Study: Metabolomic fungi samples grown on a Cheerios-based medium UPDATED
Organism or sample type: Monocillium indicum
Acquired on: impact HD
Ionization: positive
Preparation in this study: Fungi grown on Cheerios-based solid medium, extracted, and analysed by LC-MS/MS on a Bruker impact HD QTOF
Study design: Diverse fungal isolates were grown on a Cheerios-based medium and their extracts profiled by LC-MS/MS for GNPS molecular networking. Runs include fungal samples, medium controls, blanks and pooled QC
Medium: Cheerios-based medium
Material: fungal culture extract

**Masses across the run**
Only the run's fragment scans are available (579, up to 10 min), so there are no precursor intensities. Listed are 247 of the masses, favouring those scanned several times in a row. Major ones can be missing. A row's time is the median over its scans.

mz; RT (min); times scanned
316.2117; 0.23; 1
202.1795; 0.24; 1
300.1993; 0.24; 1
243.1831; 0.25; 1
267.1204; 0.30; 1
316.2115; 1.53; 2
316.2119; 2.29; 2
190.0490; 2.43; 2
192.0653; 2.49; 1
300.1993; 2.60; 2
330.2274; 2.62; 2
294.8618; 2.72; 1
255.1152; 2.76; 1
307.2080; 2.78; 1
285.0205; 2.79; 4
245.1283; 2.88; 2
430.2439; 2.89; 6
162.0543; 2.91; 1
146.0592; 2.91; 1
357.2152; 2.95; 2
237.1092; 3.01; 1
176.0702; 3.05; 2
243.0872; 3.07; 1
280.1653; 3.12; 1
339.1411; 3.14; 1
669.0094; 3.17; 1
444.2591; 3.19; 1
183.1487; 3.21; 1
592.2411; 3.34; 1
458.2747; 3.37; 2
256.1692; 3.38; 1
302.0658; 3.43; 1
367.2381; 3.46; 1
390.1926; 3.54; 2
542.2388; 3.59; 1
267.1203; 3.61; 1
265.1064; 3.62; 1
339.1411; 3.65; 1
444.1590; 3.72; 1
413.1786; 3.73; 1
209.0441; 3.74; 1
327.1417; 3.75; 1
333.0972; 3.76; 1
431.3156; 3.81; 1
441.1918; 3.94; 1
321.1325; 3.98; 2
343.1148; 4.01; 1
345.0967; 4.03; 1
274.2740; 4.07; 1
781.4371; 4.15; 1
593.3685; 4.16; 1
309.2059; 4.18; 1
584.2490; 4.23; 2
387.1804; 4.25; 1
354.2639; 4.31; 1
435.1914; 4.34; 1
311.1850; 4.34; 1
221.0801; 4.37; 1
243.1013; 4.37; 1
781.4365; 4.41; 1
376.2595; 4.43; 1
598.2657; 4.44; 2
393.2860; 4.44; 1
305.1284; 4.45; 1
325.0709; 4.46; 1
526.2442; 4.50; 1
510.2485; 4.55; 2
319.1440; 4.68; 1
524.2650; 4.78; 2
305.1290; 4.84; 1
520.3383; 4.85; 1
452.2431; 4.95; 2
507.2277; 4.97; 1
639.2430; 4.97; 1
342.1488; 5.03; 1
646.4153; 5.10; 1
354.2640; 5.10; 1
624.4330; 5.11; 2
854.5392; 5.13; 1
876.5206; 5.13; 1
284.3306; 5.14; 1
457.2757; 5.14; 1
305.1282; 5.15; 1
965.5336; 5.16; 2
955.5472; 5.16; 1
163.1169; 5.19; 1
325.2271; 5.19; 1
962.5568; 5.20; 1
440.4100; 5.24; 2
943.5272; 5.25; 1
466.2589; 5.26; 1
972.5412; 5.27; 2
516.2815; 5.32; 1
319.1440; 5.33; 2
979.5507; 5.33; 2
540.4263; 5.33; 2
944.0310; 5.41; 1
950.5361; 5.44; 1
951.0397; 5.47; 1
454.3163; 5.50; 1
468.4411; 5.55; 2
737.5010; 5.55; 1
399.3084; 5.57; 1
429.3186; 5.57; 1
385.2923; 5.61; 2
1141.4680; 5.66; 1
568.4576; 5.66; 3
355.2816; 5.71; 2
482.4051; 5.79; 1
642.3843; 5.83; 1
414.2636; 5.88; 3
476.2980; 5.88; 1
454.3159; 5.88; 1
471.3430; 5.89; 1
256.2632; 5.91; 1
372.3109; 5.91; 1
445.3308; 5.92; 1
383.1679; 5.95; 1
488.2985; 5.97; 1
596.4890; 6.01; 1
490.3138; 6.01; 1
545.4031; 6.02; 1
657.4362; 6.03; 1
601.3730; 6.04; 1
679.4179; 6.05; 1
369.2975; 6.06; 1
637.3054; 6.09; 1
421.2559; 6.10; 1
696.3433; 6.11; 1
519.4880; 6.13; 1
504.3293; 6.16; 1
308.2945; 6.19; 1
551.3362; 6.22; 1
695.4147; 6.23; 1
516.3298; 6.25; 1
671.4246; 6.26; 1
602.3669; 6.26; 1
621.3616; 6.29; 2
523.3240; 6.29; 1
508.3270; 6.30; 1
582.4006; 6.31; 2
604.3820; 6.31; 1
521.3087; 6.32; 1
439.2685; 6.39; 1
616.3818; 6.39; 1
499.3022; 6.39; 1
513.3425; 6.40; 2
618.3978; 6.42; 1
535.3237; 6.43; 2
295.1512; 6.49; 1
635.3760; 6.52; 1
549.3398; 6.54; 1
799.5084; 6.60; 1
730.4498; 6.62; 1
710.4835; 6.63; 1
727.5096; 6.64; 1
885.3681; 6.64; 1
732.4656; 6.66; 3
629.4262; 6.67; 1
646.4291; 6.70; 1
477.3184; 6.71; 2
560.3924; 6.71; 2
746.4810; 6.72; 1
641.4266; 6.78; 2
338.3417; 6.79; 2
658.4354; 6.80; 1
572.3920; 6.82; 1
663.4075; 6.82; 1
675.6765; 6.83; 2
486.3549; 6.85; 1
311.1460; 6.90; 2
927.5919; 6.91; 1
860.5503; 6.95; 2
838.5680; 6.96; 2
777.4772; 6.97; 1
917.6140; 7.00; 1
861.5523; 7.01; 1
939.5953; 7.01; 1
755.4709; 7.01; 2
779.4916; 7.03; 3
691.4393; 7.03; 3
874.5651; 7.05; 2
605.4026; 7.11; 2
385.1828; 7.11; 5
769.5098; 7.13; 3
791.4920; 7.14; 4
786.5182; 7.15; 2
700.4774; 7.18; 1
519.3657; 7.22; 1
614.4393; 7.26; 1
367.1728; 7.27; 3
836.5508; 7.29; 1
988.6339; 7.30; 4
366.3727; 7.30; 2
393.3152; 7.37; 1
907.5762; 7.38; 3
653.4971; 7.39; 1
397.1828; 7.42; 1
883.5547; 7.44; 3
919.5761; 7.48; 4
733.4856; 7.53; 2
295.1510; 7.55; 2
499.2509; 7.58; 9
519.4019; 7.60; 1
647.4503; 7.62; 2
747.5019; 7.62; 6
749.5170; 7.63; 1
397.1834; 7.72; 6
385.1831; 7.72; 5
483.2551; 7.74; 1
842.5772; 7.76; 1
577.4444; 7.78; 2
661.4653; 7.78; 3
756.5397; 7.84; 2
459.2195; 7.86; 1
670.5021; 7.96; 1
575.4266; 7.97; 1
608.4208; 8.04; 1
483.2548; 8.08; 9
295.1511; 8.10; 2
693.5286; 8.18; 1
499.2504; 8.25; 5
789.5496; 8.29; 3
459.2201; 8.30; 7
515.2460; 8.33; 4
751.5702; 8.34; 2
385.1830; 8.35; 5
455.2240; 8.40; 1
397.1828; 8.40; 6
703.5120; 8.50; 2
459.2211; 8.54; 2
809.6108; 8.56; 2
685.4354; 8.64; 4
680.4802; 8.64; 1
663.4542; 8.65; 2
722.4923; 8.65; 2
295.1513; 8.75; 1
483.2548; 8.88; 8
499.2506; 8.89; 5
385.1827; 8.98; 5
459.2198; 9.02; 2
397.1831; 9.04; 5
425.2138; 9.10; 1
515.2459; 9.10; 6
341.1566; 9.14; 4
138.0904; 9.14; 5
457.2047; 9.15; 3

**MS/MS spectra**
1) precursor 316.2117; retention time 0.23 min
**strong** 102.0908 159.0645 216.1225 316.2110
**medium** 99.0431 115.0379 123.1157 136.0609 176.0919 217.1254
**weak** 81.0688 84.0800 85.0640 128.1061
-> Tentatively COC(=O)CCC(=O)OCCN1C(C)(C)CC(O)CC1(C)C or a related isomer (C16H29NO5, [M+H]+). Estimated probability 0.52.
Annotated peaks: 316.2110 C16H30NO5+ (precursor) | 216.1225 C10H18NO4+ | 176.0919 C7H14NO4+ | 159.0645 C7H11O4+ | 128.1061 C7H14NO+ | 123.1157 C9H15+ | 115.0379 C5H7O3+ | 102.0908 C5H12NO+ | 99.0431 C5H7O2+ | 85.0640 C5H9O+ | 84.0800 C5H10N+ | 81.0688 C6H9+
Possible structures for C16H29NO5 [M+H]+ (probability): COC(=O)CCC(=O)OCCN1C(C)(C)CC(O)CC1(C)C, p=37% | C=C(CC(=O)OC)OOCCN1C(C)(C)CC(O)CC1(C)C, p=6% | COC(=O)CCC(=O)OCCN1C(C)(C)CCC(O)C1(C)C, p=3% | not listed, p=54%

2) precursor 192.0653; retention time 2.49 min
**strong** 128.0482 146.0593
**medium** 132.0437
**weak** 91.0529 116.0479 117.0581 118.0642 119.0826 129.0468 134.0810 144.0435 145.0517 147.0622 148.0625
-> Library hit: (2-oxo-2,3-dihydro-1H-indol-3-yl)acetic acid; C10H9NO3; [M+H]+; O=C(O)CC1C(O)=Nc2ccccc21. Could also be 2-oxo-1,2,3,4-tetrahydroquinoline-4-carboxylic acid (O=C1CC(C(=O)O)c2ccccc2N1).
Annotated peaks: 146.0593 C9H8NO+ | 132.0437 C8H6NO+ | 128.0482 C9H6N+ | 118.0642 C8H8N+ | 91.0529 C7H7+

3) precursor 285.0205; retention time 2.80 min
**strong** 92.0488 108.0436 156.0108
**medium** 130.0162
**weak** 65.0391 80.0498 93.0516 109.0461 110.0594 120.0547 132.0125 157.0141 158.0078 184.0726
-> [M+H]+ of Sulfachloropyridazine (C10H9ClN4O2S); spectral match. Nc1ccc(S(=O)(=O)Nc2ccc(Cl)nn2)cc1.
Annotated peaks: 156.0108 C6H6NO2S+ | 130.0162 C4H5ClN3+ | 120.0547 C6H6N3+ | 110.0594 C6H8NO+ | 108.0436 C6H6NO+ | 92.0488 C6H6N+ | 80.0498 C5H6N+ | 65.0391 C5H5+

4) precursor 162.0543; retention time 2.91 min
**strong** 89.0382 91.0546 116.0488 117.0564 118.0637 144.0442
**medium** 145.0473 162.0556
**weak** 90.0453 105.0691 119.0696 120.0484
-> C9H7NO2, seen as [M+H]+. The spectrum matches Indole-3-carboxylic acid, O=C(O)c1c[nH]c2ccccc12 (MSI level 2).
Annotated peaks: 162.0556 C9H8NO2+ (precursor) | 144.0442 C9H6NO+ | 118.0637 C8H8N+ | 117.0564 C8H7N+• | 116.0488 C8H6N+ | 91.0546 C7H7+ | 89.0382 C7H5+

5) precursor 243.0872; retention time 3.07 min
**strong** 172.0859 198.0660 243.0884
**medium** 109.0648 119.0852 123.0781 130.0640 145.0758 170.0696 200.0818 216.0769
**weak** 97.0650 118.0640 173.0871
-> [M+H]+ of C12H10N4O2. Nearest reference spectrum lumichrome, c1c(C)c(C)cc2nc3[nH]c(=O)[nH]c(=O)c3nc12; the fit is partial, so an isomer is as likely.
Annotated peaks: 243.0884 C12H11N4O2+ (precursor) | 216.0769 C11H10N3O2+ | 200.0818 C11H10N3O+ | 198.0660 C11H8N3O+ | 172.0859 C10H10N3+ | 170.0696 C10H8N3+ | 145.0758 C9H9N2+ | 130.0640 C9H8N+ | 118.0640 C8H8N+

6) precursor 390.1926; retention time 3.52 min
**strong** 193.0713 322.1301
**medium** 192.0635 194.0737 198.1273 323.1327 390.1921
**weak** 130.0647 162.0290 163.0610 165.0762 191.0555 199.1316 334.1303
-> C22H23N5O2, seen as [M+H]+. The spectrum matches Roquefortine C, C=CC(C)(C)C12CC3C(O)=NC(=Cc4cnc[nH]4)C(=O)N3C1Nc1ccccc12 (MSI level 2).
Annotated peaks: 390.1921 C22H24N5O2+ (precursor) | 334.1303 C18H16N5O2+ | 322.1301 C17H16N5O2+ | 198.1273 C14H16N+ | 193.0713 C8H9N4O2+ | 192.0635 C8H8N4O2+• | 191.0555 C8H7N4O2+ | 165.0762 C7H9N4O+ | 163.0610 C7H7N4O+ | 162.0290 C7H4N3O2+ | 130.0647 C9H8N+

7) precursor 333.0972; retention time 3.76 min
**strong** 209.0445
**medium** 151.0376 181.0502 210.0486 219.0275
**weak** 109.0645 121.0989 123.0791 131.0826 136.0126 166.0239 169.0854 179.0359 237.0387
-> Tentatively sulochrin, COC(=O)c1cc(O)cc(OC)c1C(=O)c1c(O)cc(C)cc1O or a related isomer (C17H16O7, [M+H]+). Estimated probability 0.67. Likely class: Benzene and substituted derivatives.
Annotated peaks: 237.0387 C11H9O6+ | 219.0275 C11H7O5+ | 209.0445 C10H9O5+ | 169.0854 C9H13O3+ | 151.0376 C8H7O3+ | 109.0645 C7H9O+
Possible structures for C17H16O7 [M+H]+ (probability): sulochrin, COC(=O)c1cc(O)cc(OC)c1C(=O)c1c(O)cc(C)cc1O, p=17% | COC(=O)c1cc(OC)cc(O)c1C(=O)c1c(O)cc(C)cc1O, p=4% | COC(=O)c1cc(O)cc(OC)c1C(=O)c1c(O)ccc(C)c1O, p=4% | not listed, p=75%

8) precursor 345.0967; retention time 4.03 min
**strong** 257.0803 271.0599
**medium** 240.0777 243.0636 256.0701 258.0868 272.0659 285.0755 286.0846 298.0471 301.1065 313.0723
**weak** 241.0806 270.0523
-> Neutral formula C18H16O7 ([M+H]+); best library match Trypacidin, SMILES COC(=O)C1=CC(=O)C=C(OC)C12Oc1cc(C)cc(OC)c1C2=O.
Annotated peaks: 301.1065 C17H17O5+ | 298.0471 C16H10O6+• | 285.0755 C16H13O5+ | 271.0599 C15H11O5+ | 258.0868 C15H14O4+• | 257.0803 C15H13O4+ | 243.0636 C14H11O4+ | 240.0777 C15H12O3+•

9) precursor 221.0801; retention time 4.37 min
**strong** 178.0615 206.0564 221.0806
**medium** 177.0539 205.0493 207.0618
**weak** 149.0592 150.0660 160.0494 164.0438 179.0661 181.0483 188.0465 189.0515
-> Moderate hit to Eugenitin, COc1cc2oc(C)cc(=O)c2c(O)c1C; C12H12O4 as [M+H]+. The formula is firmer than the structure.
Annotated peaks: 221.0806 C12H13O4+ (precursor) | 206.0564 C11H10O4+• | 205.0493 C11H9O4+ | 178.0615 C10H10O3+• | 177.0539 C10H9O3+ | 149.0592 C9H9O2+

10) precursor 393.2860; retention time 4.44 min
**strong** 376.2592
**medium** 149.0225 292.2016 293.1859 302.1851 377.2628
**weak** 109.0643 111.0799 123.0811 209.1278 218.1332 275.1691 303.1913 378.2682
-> [M+NH4]+ of C21H33N3O3; best candidate, uncertain: CC(C)(C)C(=O)Nc1cc(NC(=O)C(C)(C)C)cc(NC(=O)C(C)(C)C)c1. Estimated probability 0.65.
Annotated peaks: 376.2592 C21H34N3O3+ | 302.1851 C19H26O3+• | 293.1859 C16H25N2O3+ | 292.2016 C16H26N3O2+ | 209.1278 C11H17N2O2+ | 149.0225 C8H5O3+
Possible structures for C21H33N3O3 [M+NH4]+ (probability): CC(C)(C)C(=O)Nc1cc(NC(=O)C(C)(C)C)cc(NC(=O)C(C)(C)C)c1, p=65% | N-[3,5-bis(2-methylbutanoylamino)phenyl]-2-methylbutanamide, CCC(C)C(=O)Nc1cc(NC(=O)C(C)CC)cc(NC(=O)C(C)CC)c1, p=5% | not listed, p=30%

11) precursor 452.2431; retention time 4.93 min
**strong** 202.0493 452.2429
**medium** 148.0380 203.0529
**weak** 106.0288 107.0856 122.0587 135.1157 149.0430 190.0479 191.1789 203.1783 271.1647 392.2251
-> [M+H]+ of C27H33NO5; best candidate, uncertain: GERI-BP001, CC(=O)OC1CCC2(C)C3Cc4c(cc(-c5cccnc5)oc4=O)OC3(C)CCC2C1(C)C. Estimated probability 0.64.
Annotated peaks: 452.2429 C27H34NO5+ (precursor) | 202.0493 C11H8NO3+ | 191.1789 C14H23+ | 148.0380 C8H6NO2+ | 135.1157 C10H15+
Possible structures for C27H33NO5 [M+H]+ (probability): GERI-BP001, CC(=O)OC1CCC2(C)C3Cc4c(cc(-c5cccnc5)oc4=O)OC3(C)CCC2C1(C)C, p=64% | COC(=O)C1CCC2(C)C3Cc4c(cc(-c5cccnc5)oc4=O)OC3(C)CCC2C1(C)C, p=4% | not listed, p=32%

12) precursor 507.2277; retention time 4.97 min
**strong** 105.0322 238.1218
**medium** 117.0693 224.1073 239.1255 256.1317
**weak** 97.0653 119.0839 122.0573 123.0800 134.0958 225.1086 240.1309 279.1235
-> C32H30N2O4, [M+H]+: Asperphenamate or an isomer (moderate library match). O=C(NC(COC(=O)C(Cc1ccccc1)NC(=O)c1ccccc1)Cc1ccccc1)c1ccccc1.
Annotated peaks: 256.1317 C16H18NO2+ | 238.1218 C16H16NO+ | 224.1073 C15H14NO+ | 134.0958 C9H12N+ | 117.0693 C9H9+ | 105.0322 C7H5O+

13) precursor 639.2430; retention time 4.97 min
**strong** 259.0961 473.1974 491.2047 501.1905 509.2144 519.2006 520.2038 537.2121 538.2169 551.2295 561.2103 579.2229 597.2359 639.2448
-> C34H38O12, [M+H]+: CC(=O)OC1(C)C(=O)C2=COC3(C=C2C(=C2C(=O)C(C)(OC(C)=O)C(=O)C4=COC5(CCCC(C)O5)CC42)C1=O)CCCC(C)O3 or an isomer (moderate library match).
Annotated peaks: 639.2448 C34H39O12+ (precursor) | 579.2229 C32H35O10+ | 561.2103 C32H33O9+ | 537.2121 C30H33O9+ | 519.2006 C30H31O8+ | 509.2144 C29H33O8+ | 501.1905 C30H29O7+ | 491.2047 C29H31O7+ | 473.1974 C22H33O11+ | 259.0961 C15H15O4+

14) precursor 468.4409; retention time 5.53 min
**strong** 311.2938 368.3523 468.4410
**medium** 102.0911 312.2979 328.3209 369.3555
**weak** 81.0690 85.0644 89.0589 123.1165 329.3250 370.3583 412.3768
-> Tentatively CCCCCCCCCCCCCCCCCC(=O)OCCN1C(C)(C)CC(O)CC1(C)C or a related isomer (C29H57NO3, [M+H]+). Estimated probability 0.63.
Annotated peaks: 468.4410 C29H58NO3+ (precursor) | 368.3523 C23H46NO2+ | 328.3209 C20H42NO2+ | 311.2938 C20H39O2+ | 123.1165 C9H15+ | 102.0911 C5H12NO+

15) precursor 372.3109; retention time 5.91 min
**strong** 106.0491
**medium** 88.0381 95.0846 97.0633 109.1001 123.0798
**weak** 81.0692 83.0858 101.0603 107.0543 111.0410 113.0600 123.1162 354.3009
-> Tentative: Ser-C18:0 (C21H41NO4, [M+H]+), CCCCCCCCCCCCCCCCCC(=O)NC(CO)C(=O)O, or a close isomer. Chain, branch and double-bond positions are not determined.
Annotated peaks: 354.3009 C21H40NO3+ | 123.1162 C9H15+ | 109.1001 C8H13+ | 106.0491 C3H8NO3+ | 95.0846 C7H11+ | 88.0381 C3H6NO2+ | 83.0858 C6H11+ | 81.0692 C6H9+

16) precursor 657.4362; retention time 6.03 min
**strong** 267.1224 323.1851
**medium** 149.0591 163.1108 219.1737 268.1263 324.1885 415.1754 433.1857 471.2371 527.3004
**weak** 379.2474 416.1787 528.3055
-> [M+H]+ of C39H60O8; best candidate, uncertain: CC(C)(C)c1cc(CCC(=O)OCC(CO)(CO)COC(=O)CCc2cc(C(C)(C)C)c(O)c(C(C)(C)C)c2)cc(C(C)(C)C)c1O. Estimated probability 0.65.
Annotated peaks: 527.3004 C31H43O7+ | 471.2371 C27H35O7+ | 433.1857 C23H29O8+ | 415.1754 C23H27O7+ | 379.2474 C22H35O5+ | 323.1851 C18H27O5+ | 267.1224 C14H19O5+ | 219.1737 C15H23O+ | 163.1108 C11H15O+ | 149.0591 C9H9O2+
Possible structures for C39H60O8 [M+H]+ (probability): CC(C)(C)c1cc(CCC(=O)OCC(CO)(CO)COC(=O)CCc2cc(C(C)(C)C)c(O)c(C(C)(C)C)c2)cc(C(C)(C)C)c1O, p=65% | CC(C)(C)c1cc(CCC(=O)OCC(C)(COC(=O)CCc2cc(C(C)(C)C)c(O)c(C(C)(C)C)c2)C(O)O)cc(C(C)(C)C)c1O, p=7% | not listed, p=28%

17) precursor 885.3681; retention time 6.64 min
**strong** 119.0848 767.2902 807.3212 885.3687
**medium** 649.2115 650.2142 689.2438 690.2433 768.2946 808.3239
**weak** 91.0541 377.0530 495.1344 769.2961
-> [M+H]+ of C53H58O8P2; best candidate, uncertain: CC(C)(c1ccccc1)c1ccc(OP2(=O)OCC3(CO2)COP(=O)(Oc2ccc(C(C)(C)c4ccccc4)cc2C(C)(C)c2ccccc2)OC3)c(C(C)(C)c2ccccc2)c1. Estimated probability 0.55.
Annotated peaks: 885.3687 C53H59O8P2+ (precursor) | 807.3212 C47H53O8P2+ | 690.2433 C45H40O3P2+• | 377.0530 C14H19O8P2+ | 119.0848 C9H11+ | 91.0541 C7H7+
Possible structures for C53H58O8P2 [M+H]+ (probability): CC(C)(c1ccccc1)c1ccc(OP2(=O)OCC3(CO2)COP(=O)(Oc2ccc(C(C)(C)c4ccccc4)cc2C(C)(C)c2ccccc2)OC3)c(C(C)(C)c2ccccc2)c1, p=55% | not listed, p=45%

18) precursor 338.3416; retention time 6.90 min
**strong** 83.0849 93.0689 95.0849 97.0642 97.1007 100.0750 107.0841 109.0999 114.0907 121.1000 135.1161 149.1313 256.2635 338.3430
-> C22H43NO, seen as [M+H]+: FA 22:1 amide. Double-bond position and branching are not determined.
Annotated peaks: 338.3430 C22H44NO+ (precursor) | 149.1313 C11H17+ | 135.1161 C10H15+ | 121.1000 C9H13+ | 114.0907 C6H12NO+ | 109.0999 C8H13+ | 107.0841 C8H11+ | 100.0750 C5H10NO+ | 97.1007 C7H13+ | 97.0642 C6H9O+ | 95.0849 C7H11+ | 93.0689 C7H9+ | 83.0849 C6H11+

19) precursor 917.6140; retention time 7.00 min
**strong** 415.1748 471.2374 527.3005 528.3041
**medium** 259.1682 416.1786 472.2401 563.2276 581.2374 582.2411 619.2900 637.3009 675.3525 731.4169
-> Likely CC(C)(C)c1cc(CCC(=O)OCC(CO)(COC(=O)CCc2cc(C(C)(C)C)c(O)c(C(C)(C)C)c2)COC(=O)CCc2cc(C(C)(C)C)c(O)c(C(C)(C)C)c2)cc(C(C)(C)C)c1O (C56H84O10, [M+H]+). Estimated probability 0.71.
Annotated peaks: 675.3525 C40H51O9+ | 637.3009 C36H45O10+ | 619.2900 C36H43O9+ | 581.2374 C32H37O10+ | 563.2276 C32H35O9+ | 527.3005 C31H43O7+ | 471.2374 C27H35O7+ | 415.1748 C23H27O7+ | 259.1682 C17H23O2+
Possible structures for C56H84O10 [M+H]+ (probability): CC(C)(C)c1cc(CCC(=O)OCC(CO)(COC(=O)CCc2cc(C(C)(C)C)c(O)c(C(C)(C)C)c2)COC(=O)CCc2cc(C(C)(C)C)c(O)c(C(C)(C)C)c2)cc(C(C)(C)C)c1O, p=71% | not listed, p=29%

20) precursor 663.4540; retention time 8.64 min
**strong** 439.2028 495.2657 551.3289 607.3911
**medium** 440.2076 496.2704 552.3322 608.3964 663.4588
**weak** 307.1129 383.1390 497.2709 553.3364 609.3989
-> Level 2: Tris(2,4-di-tert-butylphenyl)phosphate | C42H63O4P | [M+H]+ | CC(C)(C)c1cc(C(C)(C)C)ccc1OP(=O)(Oc1ccc(C(C)(C)C)cc1C(C)(C)C)Oc1ccc(C(C)(C)C)cc1C(C)(C)C.
Annotated peaks: 663.4588 C42H64O4P+ (precursor) | 607.3911 C38H56O4P+ | 551.3289 C34H48O4P+ | 495.2657 C30H40O4P+ | 439.2028 C26H32O4P+ | 383.1390 C22H24O4P+

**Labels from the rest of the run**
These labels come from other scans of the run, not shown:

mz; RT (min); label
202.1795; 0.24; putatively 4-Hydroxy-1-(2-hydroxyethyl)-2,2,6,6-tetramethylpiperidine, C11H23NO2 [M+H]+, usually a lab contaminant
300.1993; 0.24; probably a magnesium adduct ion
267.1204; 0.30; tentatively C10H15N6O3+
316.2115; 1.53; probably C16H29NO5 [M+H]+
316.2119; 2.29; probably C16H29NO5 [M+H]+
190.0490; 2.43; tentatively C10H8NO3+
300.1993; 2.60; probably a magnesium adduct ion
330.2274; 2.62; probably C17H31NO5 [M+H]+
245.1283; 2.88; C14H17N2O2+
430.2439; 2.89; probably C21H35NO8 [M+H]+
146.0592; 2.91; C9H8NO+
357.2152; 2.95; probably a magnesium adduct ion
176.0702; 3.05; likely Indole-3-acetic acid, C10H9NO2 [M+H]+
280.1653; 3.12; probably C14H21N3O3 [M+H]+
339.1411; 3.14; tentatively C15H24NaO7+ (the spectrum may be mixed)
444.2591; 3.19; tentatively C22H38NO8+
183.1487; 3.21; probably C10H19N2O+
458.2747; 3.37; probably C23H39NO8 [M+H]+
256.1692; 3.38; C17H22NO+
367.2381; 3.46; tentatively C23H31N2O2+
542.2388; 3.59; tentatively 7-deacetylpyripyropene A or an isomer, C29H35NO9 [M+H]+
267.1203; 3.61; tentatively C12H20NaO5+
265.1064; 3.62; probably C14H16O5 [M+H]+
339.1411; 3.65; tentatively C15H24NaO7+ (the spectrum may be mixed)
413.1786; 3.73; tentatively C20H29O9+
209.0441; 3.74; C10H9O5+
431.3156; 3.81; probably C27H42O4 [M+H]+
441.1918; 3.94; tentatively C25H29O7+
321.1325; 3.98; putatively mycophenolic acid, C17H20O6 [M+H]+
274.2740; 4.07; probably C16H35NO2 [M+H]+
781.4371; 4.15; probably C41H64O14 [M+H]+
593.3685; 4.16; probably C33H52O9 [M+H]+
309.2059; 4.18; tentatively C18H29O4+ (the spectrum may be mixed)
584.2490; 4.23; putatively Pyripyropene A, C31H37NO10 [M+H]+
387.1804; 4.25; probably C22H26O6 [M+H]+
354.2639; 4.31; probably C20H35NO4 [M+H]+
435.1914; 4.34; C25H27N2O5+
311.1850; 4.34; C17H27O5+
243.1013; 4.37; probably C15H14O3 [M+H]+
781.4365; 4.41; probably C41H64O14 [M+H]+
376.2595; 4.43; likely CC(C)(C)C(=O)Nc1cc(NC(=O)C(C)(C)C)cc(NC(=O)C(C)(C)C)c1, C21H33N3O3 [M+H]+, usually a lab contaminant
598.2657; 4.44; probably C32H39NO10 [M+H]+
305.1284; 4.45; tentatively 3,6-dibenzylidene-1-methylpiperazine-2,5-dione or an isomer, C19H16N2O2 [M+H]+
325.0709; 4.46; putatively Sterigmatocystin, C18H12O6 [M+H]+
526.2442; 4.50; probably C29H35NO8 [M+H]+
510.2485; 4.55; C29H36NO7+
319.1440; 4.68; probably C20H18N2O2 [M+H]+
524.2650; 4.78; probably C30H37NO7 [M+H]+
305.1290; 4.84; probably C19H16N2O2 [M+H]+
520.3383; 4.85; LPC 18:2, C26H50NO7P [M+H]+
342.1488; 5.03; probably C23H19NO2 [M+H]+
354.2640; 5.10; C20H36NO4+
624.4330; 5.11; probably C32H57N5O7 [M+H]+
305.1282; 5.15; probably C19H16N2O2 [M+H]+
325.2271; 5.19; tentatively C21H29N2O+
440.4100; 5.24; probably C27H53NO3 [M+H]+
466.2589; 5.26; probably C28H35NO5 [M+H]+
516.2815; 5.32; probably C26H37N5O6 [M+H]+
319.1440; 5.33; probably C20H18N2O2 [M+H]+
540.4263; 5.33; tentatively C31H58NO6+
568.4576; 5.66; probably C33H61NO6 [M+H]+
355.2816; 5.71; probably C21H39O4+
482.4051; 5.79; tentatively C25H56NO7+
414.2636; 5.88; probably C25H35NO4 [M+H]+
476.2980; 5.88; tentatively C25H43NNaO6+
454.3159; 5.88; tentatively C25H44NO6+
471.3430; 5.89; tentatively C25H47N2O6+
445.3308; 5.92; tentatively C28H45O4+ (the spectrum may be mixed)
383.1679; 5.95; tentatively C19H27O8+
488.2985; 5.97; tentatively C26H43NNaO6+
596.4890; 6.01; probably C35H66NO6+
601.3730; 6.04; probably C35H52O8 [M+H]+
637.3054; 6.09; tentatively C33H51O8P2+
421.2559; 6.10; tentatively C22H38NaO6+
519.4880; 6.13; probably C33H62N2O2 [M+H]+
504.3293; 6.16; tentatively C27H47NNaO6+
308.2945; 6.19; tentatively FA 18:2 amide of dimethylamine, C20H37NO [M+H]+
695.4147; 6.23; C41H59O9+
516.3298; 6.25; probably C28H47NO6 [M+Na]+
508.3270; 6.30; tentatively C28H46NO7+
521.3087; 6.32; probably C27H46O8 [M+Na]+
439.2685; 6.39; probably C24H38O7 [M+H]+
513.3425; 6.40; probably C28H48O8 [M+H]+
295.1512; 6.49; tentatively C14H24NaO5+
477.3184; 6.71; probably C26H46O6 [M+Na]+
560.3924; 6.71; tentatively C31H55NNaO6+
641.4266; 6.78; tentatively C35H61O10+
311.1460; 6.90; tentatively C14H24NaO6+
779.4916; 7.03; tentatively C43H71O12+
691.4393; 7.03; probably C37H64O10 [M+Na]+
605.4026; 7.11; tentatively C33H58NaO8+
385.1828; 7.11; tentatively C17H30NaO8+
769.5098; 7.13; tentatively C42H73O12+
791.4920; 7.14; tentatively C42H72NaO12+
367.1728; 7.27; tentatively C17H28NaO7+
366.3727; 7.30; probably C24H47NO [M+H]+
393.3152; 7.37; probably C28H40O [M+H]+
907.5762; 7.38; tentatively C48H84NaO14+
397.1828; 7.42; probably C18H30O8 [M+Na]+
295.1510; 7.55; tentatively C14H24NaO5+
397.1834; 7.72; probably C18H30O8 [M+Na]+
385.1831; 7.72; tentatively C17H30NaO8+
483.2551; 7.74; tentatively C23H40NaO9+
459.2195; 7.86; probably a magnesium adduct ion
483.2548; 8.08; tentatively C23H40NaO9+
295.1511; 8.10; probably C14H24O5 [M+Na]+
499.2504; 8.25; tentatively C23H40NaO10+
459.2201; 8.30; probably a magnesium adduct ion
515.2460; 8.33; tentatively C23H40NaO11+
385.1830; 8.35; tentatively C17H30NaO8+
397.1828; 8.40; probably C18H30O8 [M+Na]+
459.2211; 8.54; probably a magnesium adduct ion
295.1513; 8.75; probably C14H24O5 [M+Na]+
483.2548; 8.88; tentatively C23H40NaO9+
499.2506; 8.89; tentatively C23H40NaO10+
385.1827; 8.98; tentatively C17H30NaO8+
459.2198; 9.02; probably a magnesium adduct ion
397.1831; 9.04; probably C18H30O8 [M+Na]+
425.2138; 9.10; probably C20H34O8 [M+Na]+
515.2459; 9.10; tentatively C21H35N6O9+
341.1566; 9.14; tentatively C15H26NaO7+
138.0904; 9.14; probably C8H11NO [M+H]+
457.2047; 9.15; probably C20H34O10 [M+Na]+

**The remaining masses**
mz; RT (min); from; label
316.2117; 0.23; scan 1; tentatively COC(=O)CCC(=O)OCCN1C(C)(C)CC(O)CC1(C)C or an isomer, C16H29NO5 [M+H]+, usually a lab contaminant
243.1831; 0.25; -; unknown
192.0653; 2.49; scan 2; putatively (2-oxo-2,3-dihydro-1H-indol-3-yl)acetic acid or an isomer, C10H9NO3 [M+H]+
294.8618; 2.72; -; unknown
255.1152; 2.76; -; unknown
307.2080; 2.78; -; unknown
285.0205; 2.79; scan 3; putatively Sulfachloropyridazine, C10H9ClN4O2S [M+H]+, often an added standard
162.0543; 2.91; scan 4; putatively Indole-3-carboxylic acid, C9H7NO2 [M+H]+
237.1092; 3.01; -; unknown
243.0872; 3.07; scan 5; tentatively lumichrome or an isomer, C12H10N4O2 [M+H]+
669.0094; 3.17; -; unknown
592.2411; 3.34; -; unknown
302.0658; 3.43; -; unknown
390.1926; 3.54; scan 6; putatively Roquefortine C, C22H23N5O2 [M+H]+
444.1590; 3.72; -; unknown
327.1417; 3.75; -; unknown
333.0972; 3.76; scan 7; tentatively sulochrin or an isomer, C17H16O7 [M+H]+
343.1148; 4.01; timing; probably [M+Na]+ of the molecule that gives 321.1325 (putatively mycophenolic acid)
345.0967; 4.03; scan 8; putatively Trypacidin, C18H16O7 [M+H]+
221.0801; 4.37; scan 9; tentatively Eugenitin or an isomer, C12H12O4 [M+H]+
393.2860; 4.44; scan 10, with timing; probably [M+NH4]+ of the molecule that gives 376.2595 (C21H33N3O3), usually a lab contaminant
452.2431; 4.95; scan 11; tentatively GERI-BP001, C27H33NO5 [M+H]+
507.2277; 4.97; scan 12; tentatively Asperphenamate or an isomer, C32H30N2O4 [M+H]+
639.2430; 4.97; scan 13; tentatively CC(=O)OC1(C)C(=O)C2=COC3(C=C2C(=C2C(=O)C(C)(OC(C)=O)C(=O)C4=COC5(CCCC(C)O5)CC42)C1=O)CCCC(C)O3 or an isomer, C34H38O12 [M+H]+
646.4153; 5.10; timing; probably [M+Na]+ of the molecule that gives 624.4330 (C32H57N5O7)
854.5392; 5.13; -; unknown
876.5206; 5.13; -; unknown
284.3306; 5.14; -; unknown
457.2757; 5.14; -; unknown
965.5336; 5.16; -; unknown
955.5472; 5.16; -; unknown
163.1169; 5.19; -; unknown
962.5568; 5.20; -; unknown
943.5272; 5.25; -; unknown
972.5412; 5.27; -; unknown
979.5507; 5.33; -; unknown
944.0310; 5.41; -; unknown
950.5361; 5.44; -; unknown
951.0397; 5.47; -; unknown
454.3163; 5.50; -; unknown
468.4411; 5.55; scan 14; tentatively CCCCCCCCCCCCCCCCCC(=O)OCCN1C(C)(C)CC(O)CC1(C)C or an isomer, C29H57NO3 [M+H]+, usually a lab contaminant
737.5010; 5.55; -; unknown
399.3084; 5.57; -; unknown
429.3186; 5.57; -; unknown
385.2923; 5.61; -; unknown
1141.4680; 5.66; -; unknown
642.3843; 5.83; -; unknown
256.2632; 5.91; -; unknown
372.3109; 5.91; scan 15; tentatively Ser-C18:0 or an isomer, C21H41NO4 [M+H]+
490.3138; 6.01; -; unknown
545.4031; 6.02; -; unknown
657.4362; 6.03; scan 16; tentatively CC(C)(C)c1cc(CCC(=O)OCC(CO)(CO)COC(=O)CCc2cc(C(C)(C)C)c(O)c(C(C)(C)C)c2)cc(C(C)(C)C)c1O, C39H60O8 [M+H]+, usually a lab contaminant
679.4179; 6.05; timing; probably [M+Na]+ of the molecule that gives 657.4362 (C39H60O8), usually a lab contaminant
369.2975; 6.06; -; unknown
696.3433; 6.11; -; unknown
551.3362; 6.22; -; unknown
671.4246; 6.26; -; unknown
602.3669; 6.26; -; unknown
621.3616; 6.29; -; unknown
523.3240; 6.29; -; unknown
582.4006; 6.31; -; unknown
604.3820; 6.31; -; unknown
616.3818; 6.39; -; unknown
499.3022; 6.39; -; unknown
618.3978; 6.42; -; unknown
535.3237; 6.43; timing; probably [M+Na]+ of the molecule that gives 513.3425 (C28H48O8)
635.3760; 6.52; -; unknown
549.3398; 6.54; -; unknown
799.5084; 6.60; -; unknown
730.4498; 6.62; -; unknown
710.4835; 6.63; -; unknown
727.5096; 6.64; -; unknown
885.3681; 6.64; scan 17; tentatively CC(C)(c1ccccc1)c1ccc(OP2(=O)OCC3(CO2)COP(=O)(Oc2ccc(C(C)(C)c4ccccc4)cc2C(C)(C)c2ccccc2)OC3)c(C(C)(C)c2ccccc2)c1, C53H58O8P2 [M+H]+, usually a lab contaminant
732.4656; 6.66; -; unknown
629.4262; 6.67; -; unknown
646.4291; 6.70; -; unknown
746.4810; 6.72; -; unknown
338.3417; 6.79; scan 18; putatively FA 22:1 amide, C22H43NO [M+H]+, usually a lab contaminant
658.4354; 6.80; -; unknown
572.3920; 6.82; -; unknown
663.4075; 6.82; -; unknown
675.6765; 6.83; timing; probably [2M+H]+ of the molecule that gives 338.3417 (putatively FA 22:1 amide), usually a lab contaminant
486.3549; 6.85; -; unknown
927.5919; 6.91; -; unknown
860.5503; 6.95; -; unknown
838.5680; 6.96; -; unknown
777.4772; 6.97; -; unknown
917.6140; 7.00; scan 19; likely CC(C)(C)c1cc(CCC(=O)OCC(CO)(COC(=O)CCc2cc(C(C)(C)C)c(O)c(C(C)(C)C)c2)COC(=O)CCc2cc(C(C)(C)C)c(O)c(C(C)(C)C)c2)cc(C(C)(C)C)c1O, C56H84O10 [M+H]+, usually a lab contaminant
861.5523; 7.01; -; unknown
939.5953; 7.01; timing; probably [M+Na]+ of the molecule that gives 917.6140 (C56H84O10), usually a lab contaminant
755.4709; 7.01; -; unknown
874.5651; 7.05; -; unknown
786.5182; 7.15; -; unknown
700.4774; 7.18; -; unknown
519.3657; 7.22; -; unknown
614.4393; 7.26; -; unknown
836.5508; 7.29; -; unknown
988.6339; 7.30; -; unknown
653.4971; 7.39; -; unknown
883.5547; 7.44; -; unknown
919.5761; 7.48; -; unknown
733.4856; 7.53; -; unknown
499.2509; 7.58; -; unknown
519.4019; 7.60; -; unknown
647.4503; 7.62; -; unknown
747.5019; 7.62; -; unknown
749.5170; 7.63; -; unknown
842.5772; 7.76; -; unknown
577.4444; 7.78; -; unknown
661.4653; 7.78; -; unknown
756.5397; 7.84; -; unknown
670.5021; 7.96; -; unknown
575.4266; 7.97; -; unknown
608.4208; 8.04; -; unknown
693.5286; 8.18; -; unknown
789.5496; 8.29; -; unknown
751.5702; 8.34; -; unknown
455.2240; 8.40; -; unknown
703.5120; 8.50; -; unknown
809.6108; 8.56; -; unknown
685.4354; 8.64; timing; probably [M+Na]+ of the molecule that gives 663.4542 (putatively Tris(2,4-di-tert-butylphenyl)phosphate), usually a lab contaminant
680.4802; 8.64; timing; probably [M+NH4]+ of the molecule that gives 663.4542 (putatively Tris(2,4-di-tert-butylphenyl)phosphate), usually a lab contaminant
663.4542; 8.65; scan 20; putatively Tris(2,4-di-tert-butylphenyl)phosphate, C42H63O4P [M+H]+, usually a lab contaminant
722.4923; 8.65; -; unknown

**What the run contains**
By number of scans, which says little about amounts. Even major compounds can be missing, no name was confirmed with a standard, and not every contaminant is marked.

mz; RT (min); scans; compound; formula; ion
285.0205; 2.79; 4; putatively Sulfachloropyridazine, often an added standard; C10H9ClN4O2S; [M+H]+
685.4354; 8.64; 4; putatively Tris(2,4-di-tert-butylphenyl)phosphate, usually a lab contaminant; C42H63O4P; probably [M+Na]+
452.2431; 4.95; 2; tentatively GERI-BP001; C27H33NO5; [M+H]+
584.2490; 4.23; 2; putatively Pyripyropene A; C31H37NO10; [M+H]+
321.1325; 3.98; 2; putatively mycophenolic acid; C17H20O6; [M+H]+
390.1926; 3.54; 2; putatively Roquefortine C; C22H23N5O2; [M+H]+
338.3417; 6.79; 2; putatively FA 22:1 amide, usually a lab contaminant; C22H43NO; [M+H]+
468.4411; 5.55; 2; tentatively CCCCCCCCCCCCCCCCCC(=O)OCCN1C(C)(C)CC(O)CC1(C)C or an isomer, usually a lab contaminant; C29H57NO3; [M+H]+
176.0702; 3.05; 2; likely Indole-3-acetic acid; C10H9NO2; [M+H]+
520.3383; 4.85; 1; LPC 18:2; C26H50NO7P; [M+H]+
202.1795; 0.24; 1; putatively 4-Hydroxy-1-(2-hydroxyethyl)-2,2,6,6-tetramethylpiperidine, usually a lab contaminant; C11H23NO2; [M+H]+
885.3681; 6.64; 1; tentatively CC(C)(c1ccccc1)c1ccc(OP2(=O)OCC3(CO2)COP(=O)(Oc2ccc(C(C)(C)c4ccccc4)cc2C(C)(C)c2ccccc2)OC3)c(C(C)(C)c2ccccc2)c1, usually a lab contaminant; C53H58O8P2; [M+H]+
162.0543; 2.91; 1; putatively Indole-3-carboxylic acid; C9H7NO2; [M+H]+
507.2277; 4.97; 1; tentatively Asperphenamate or an isomer; C32H30N2O4; [M+H]+
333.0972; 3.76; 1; tentatively sulochrin or an isomer; C17H16O7; [M+H]+
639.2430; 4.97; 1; tentatively CC(=O)OC1(C)C(=O)C2=COC3(C=C2C(=C2C(=O)C(C)(OC(C)=O)C(=O)C4=COC5(CCCC(C)O5)CC42)C1=O)CCCC(C)O3 or an isomer; C34H38O12; [M+H]+
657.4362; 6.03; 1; tentatively CC(C)(C)c1cc(CCC(=O)OCC(CO)(CO)COC(=O)CCc2cc(C(C)(C)C)c(O)c(C(C)(C)C)c2)cc(C(C)(C)C)c1O, usually a lab contaminant; C39H60O8; [M+H]+
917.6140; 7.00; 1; likely CC(C)(C)c1cc(CCC(=O)OCC(CO)(COC(=O)CCc2cc(C(C)(C)C)c(O)c(C(C)(C)C)c2)COC(=O)CCc2cc(C(C)(C)C)c(O)c(C(C)(C)C)c2)cc(C(C)(C)C)c1O, usually a lab contaminant; C56H84O10; [M+H]+
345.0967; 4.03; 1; putatively Trypacidin; C18H16O7; [M+H]+
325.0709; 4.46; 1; putatively Sterigmatocystin; C18H12O6; [M+H]+
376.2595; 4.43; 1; likely CC(C)(C)C(=O)Nc1cc(NC(=O)C(C)(C)C)cc(NC(=O)C(C)(C)C)c1, usually a lab contaminant; C21H33N3O3; [M+H]+
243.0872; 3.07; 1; tentatively lumichrome or an isomer; C12H10N4O2; [M+H]+
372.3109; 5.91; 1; tentatively Ser-C18:0 or an isomer; C21H41NO4; [M+H]+
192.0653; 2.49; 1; putatively (2-oxo-2,3-dihydro-1H-indol-3-yl)acetic acid or an isomer; C10H9NO3; [M+H]+
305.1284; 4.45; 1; tentatively 3,6-dibenzylidene-1-methylpiperazine-2,5-dione or an isomer; C19H16N2O2; [M+H]+
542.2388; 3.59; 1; tentatively 7-deacetylpyripyropene A or an isomer; C29H35NO9; [M+H]+
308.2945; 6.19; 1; tentatively FA 18:2 amide of dimethylamine; C20H37NO; [M+H]+
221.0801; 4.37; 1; tentatively Eugenitin or an isomer; C12H12O4; [M+H]+
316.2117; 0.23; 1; tentatively COC(=O)CCC(=O)OCCN1C(C)(C)CC(O)CC1(C)C or an isomer, usually a lab contaminant; C16H29NO5; [M+H]+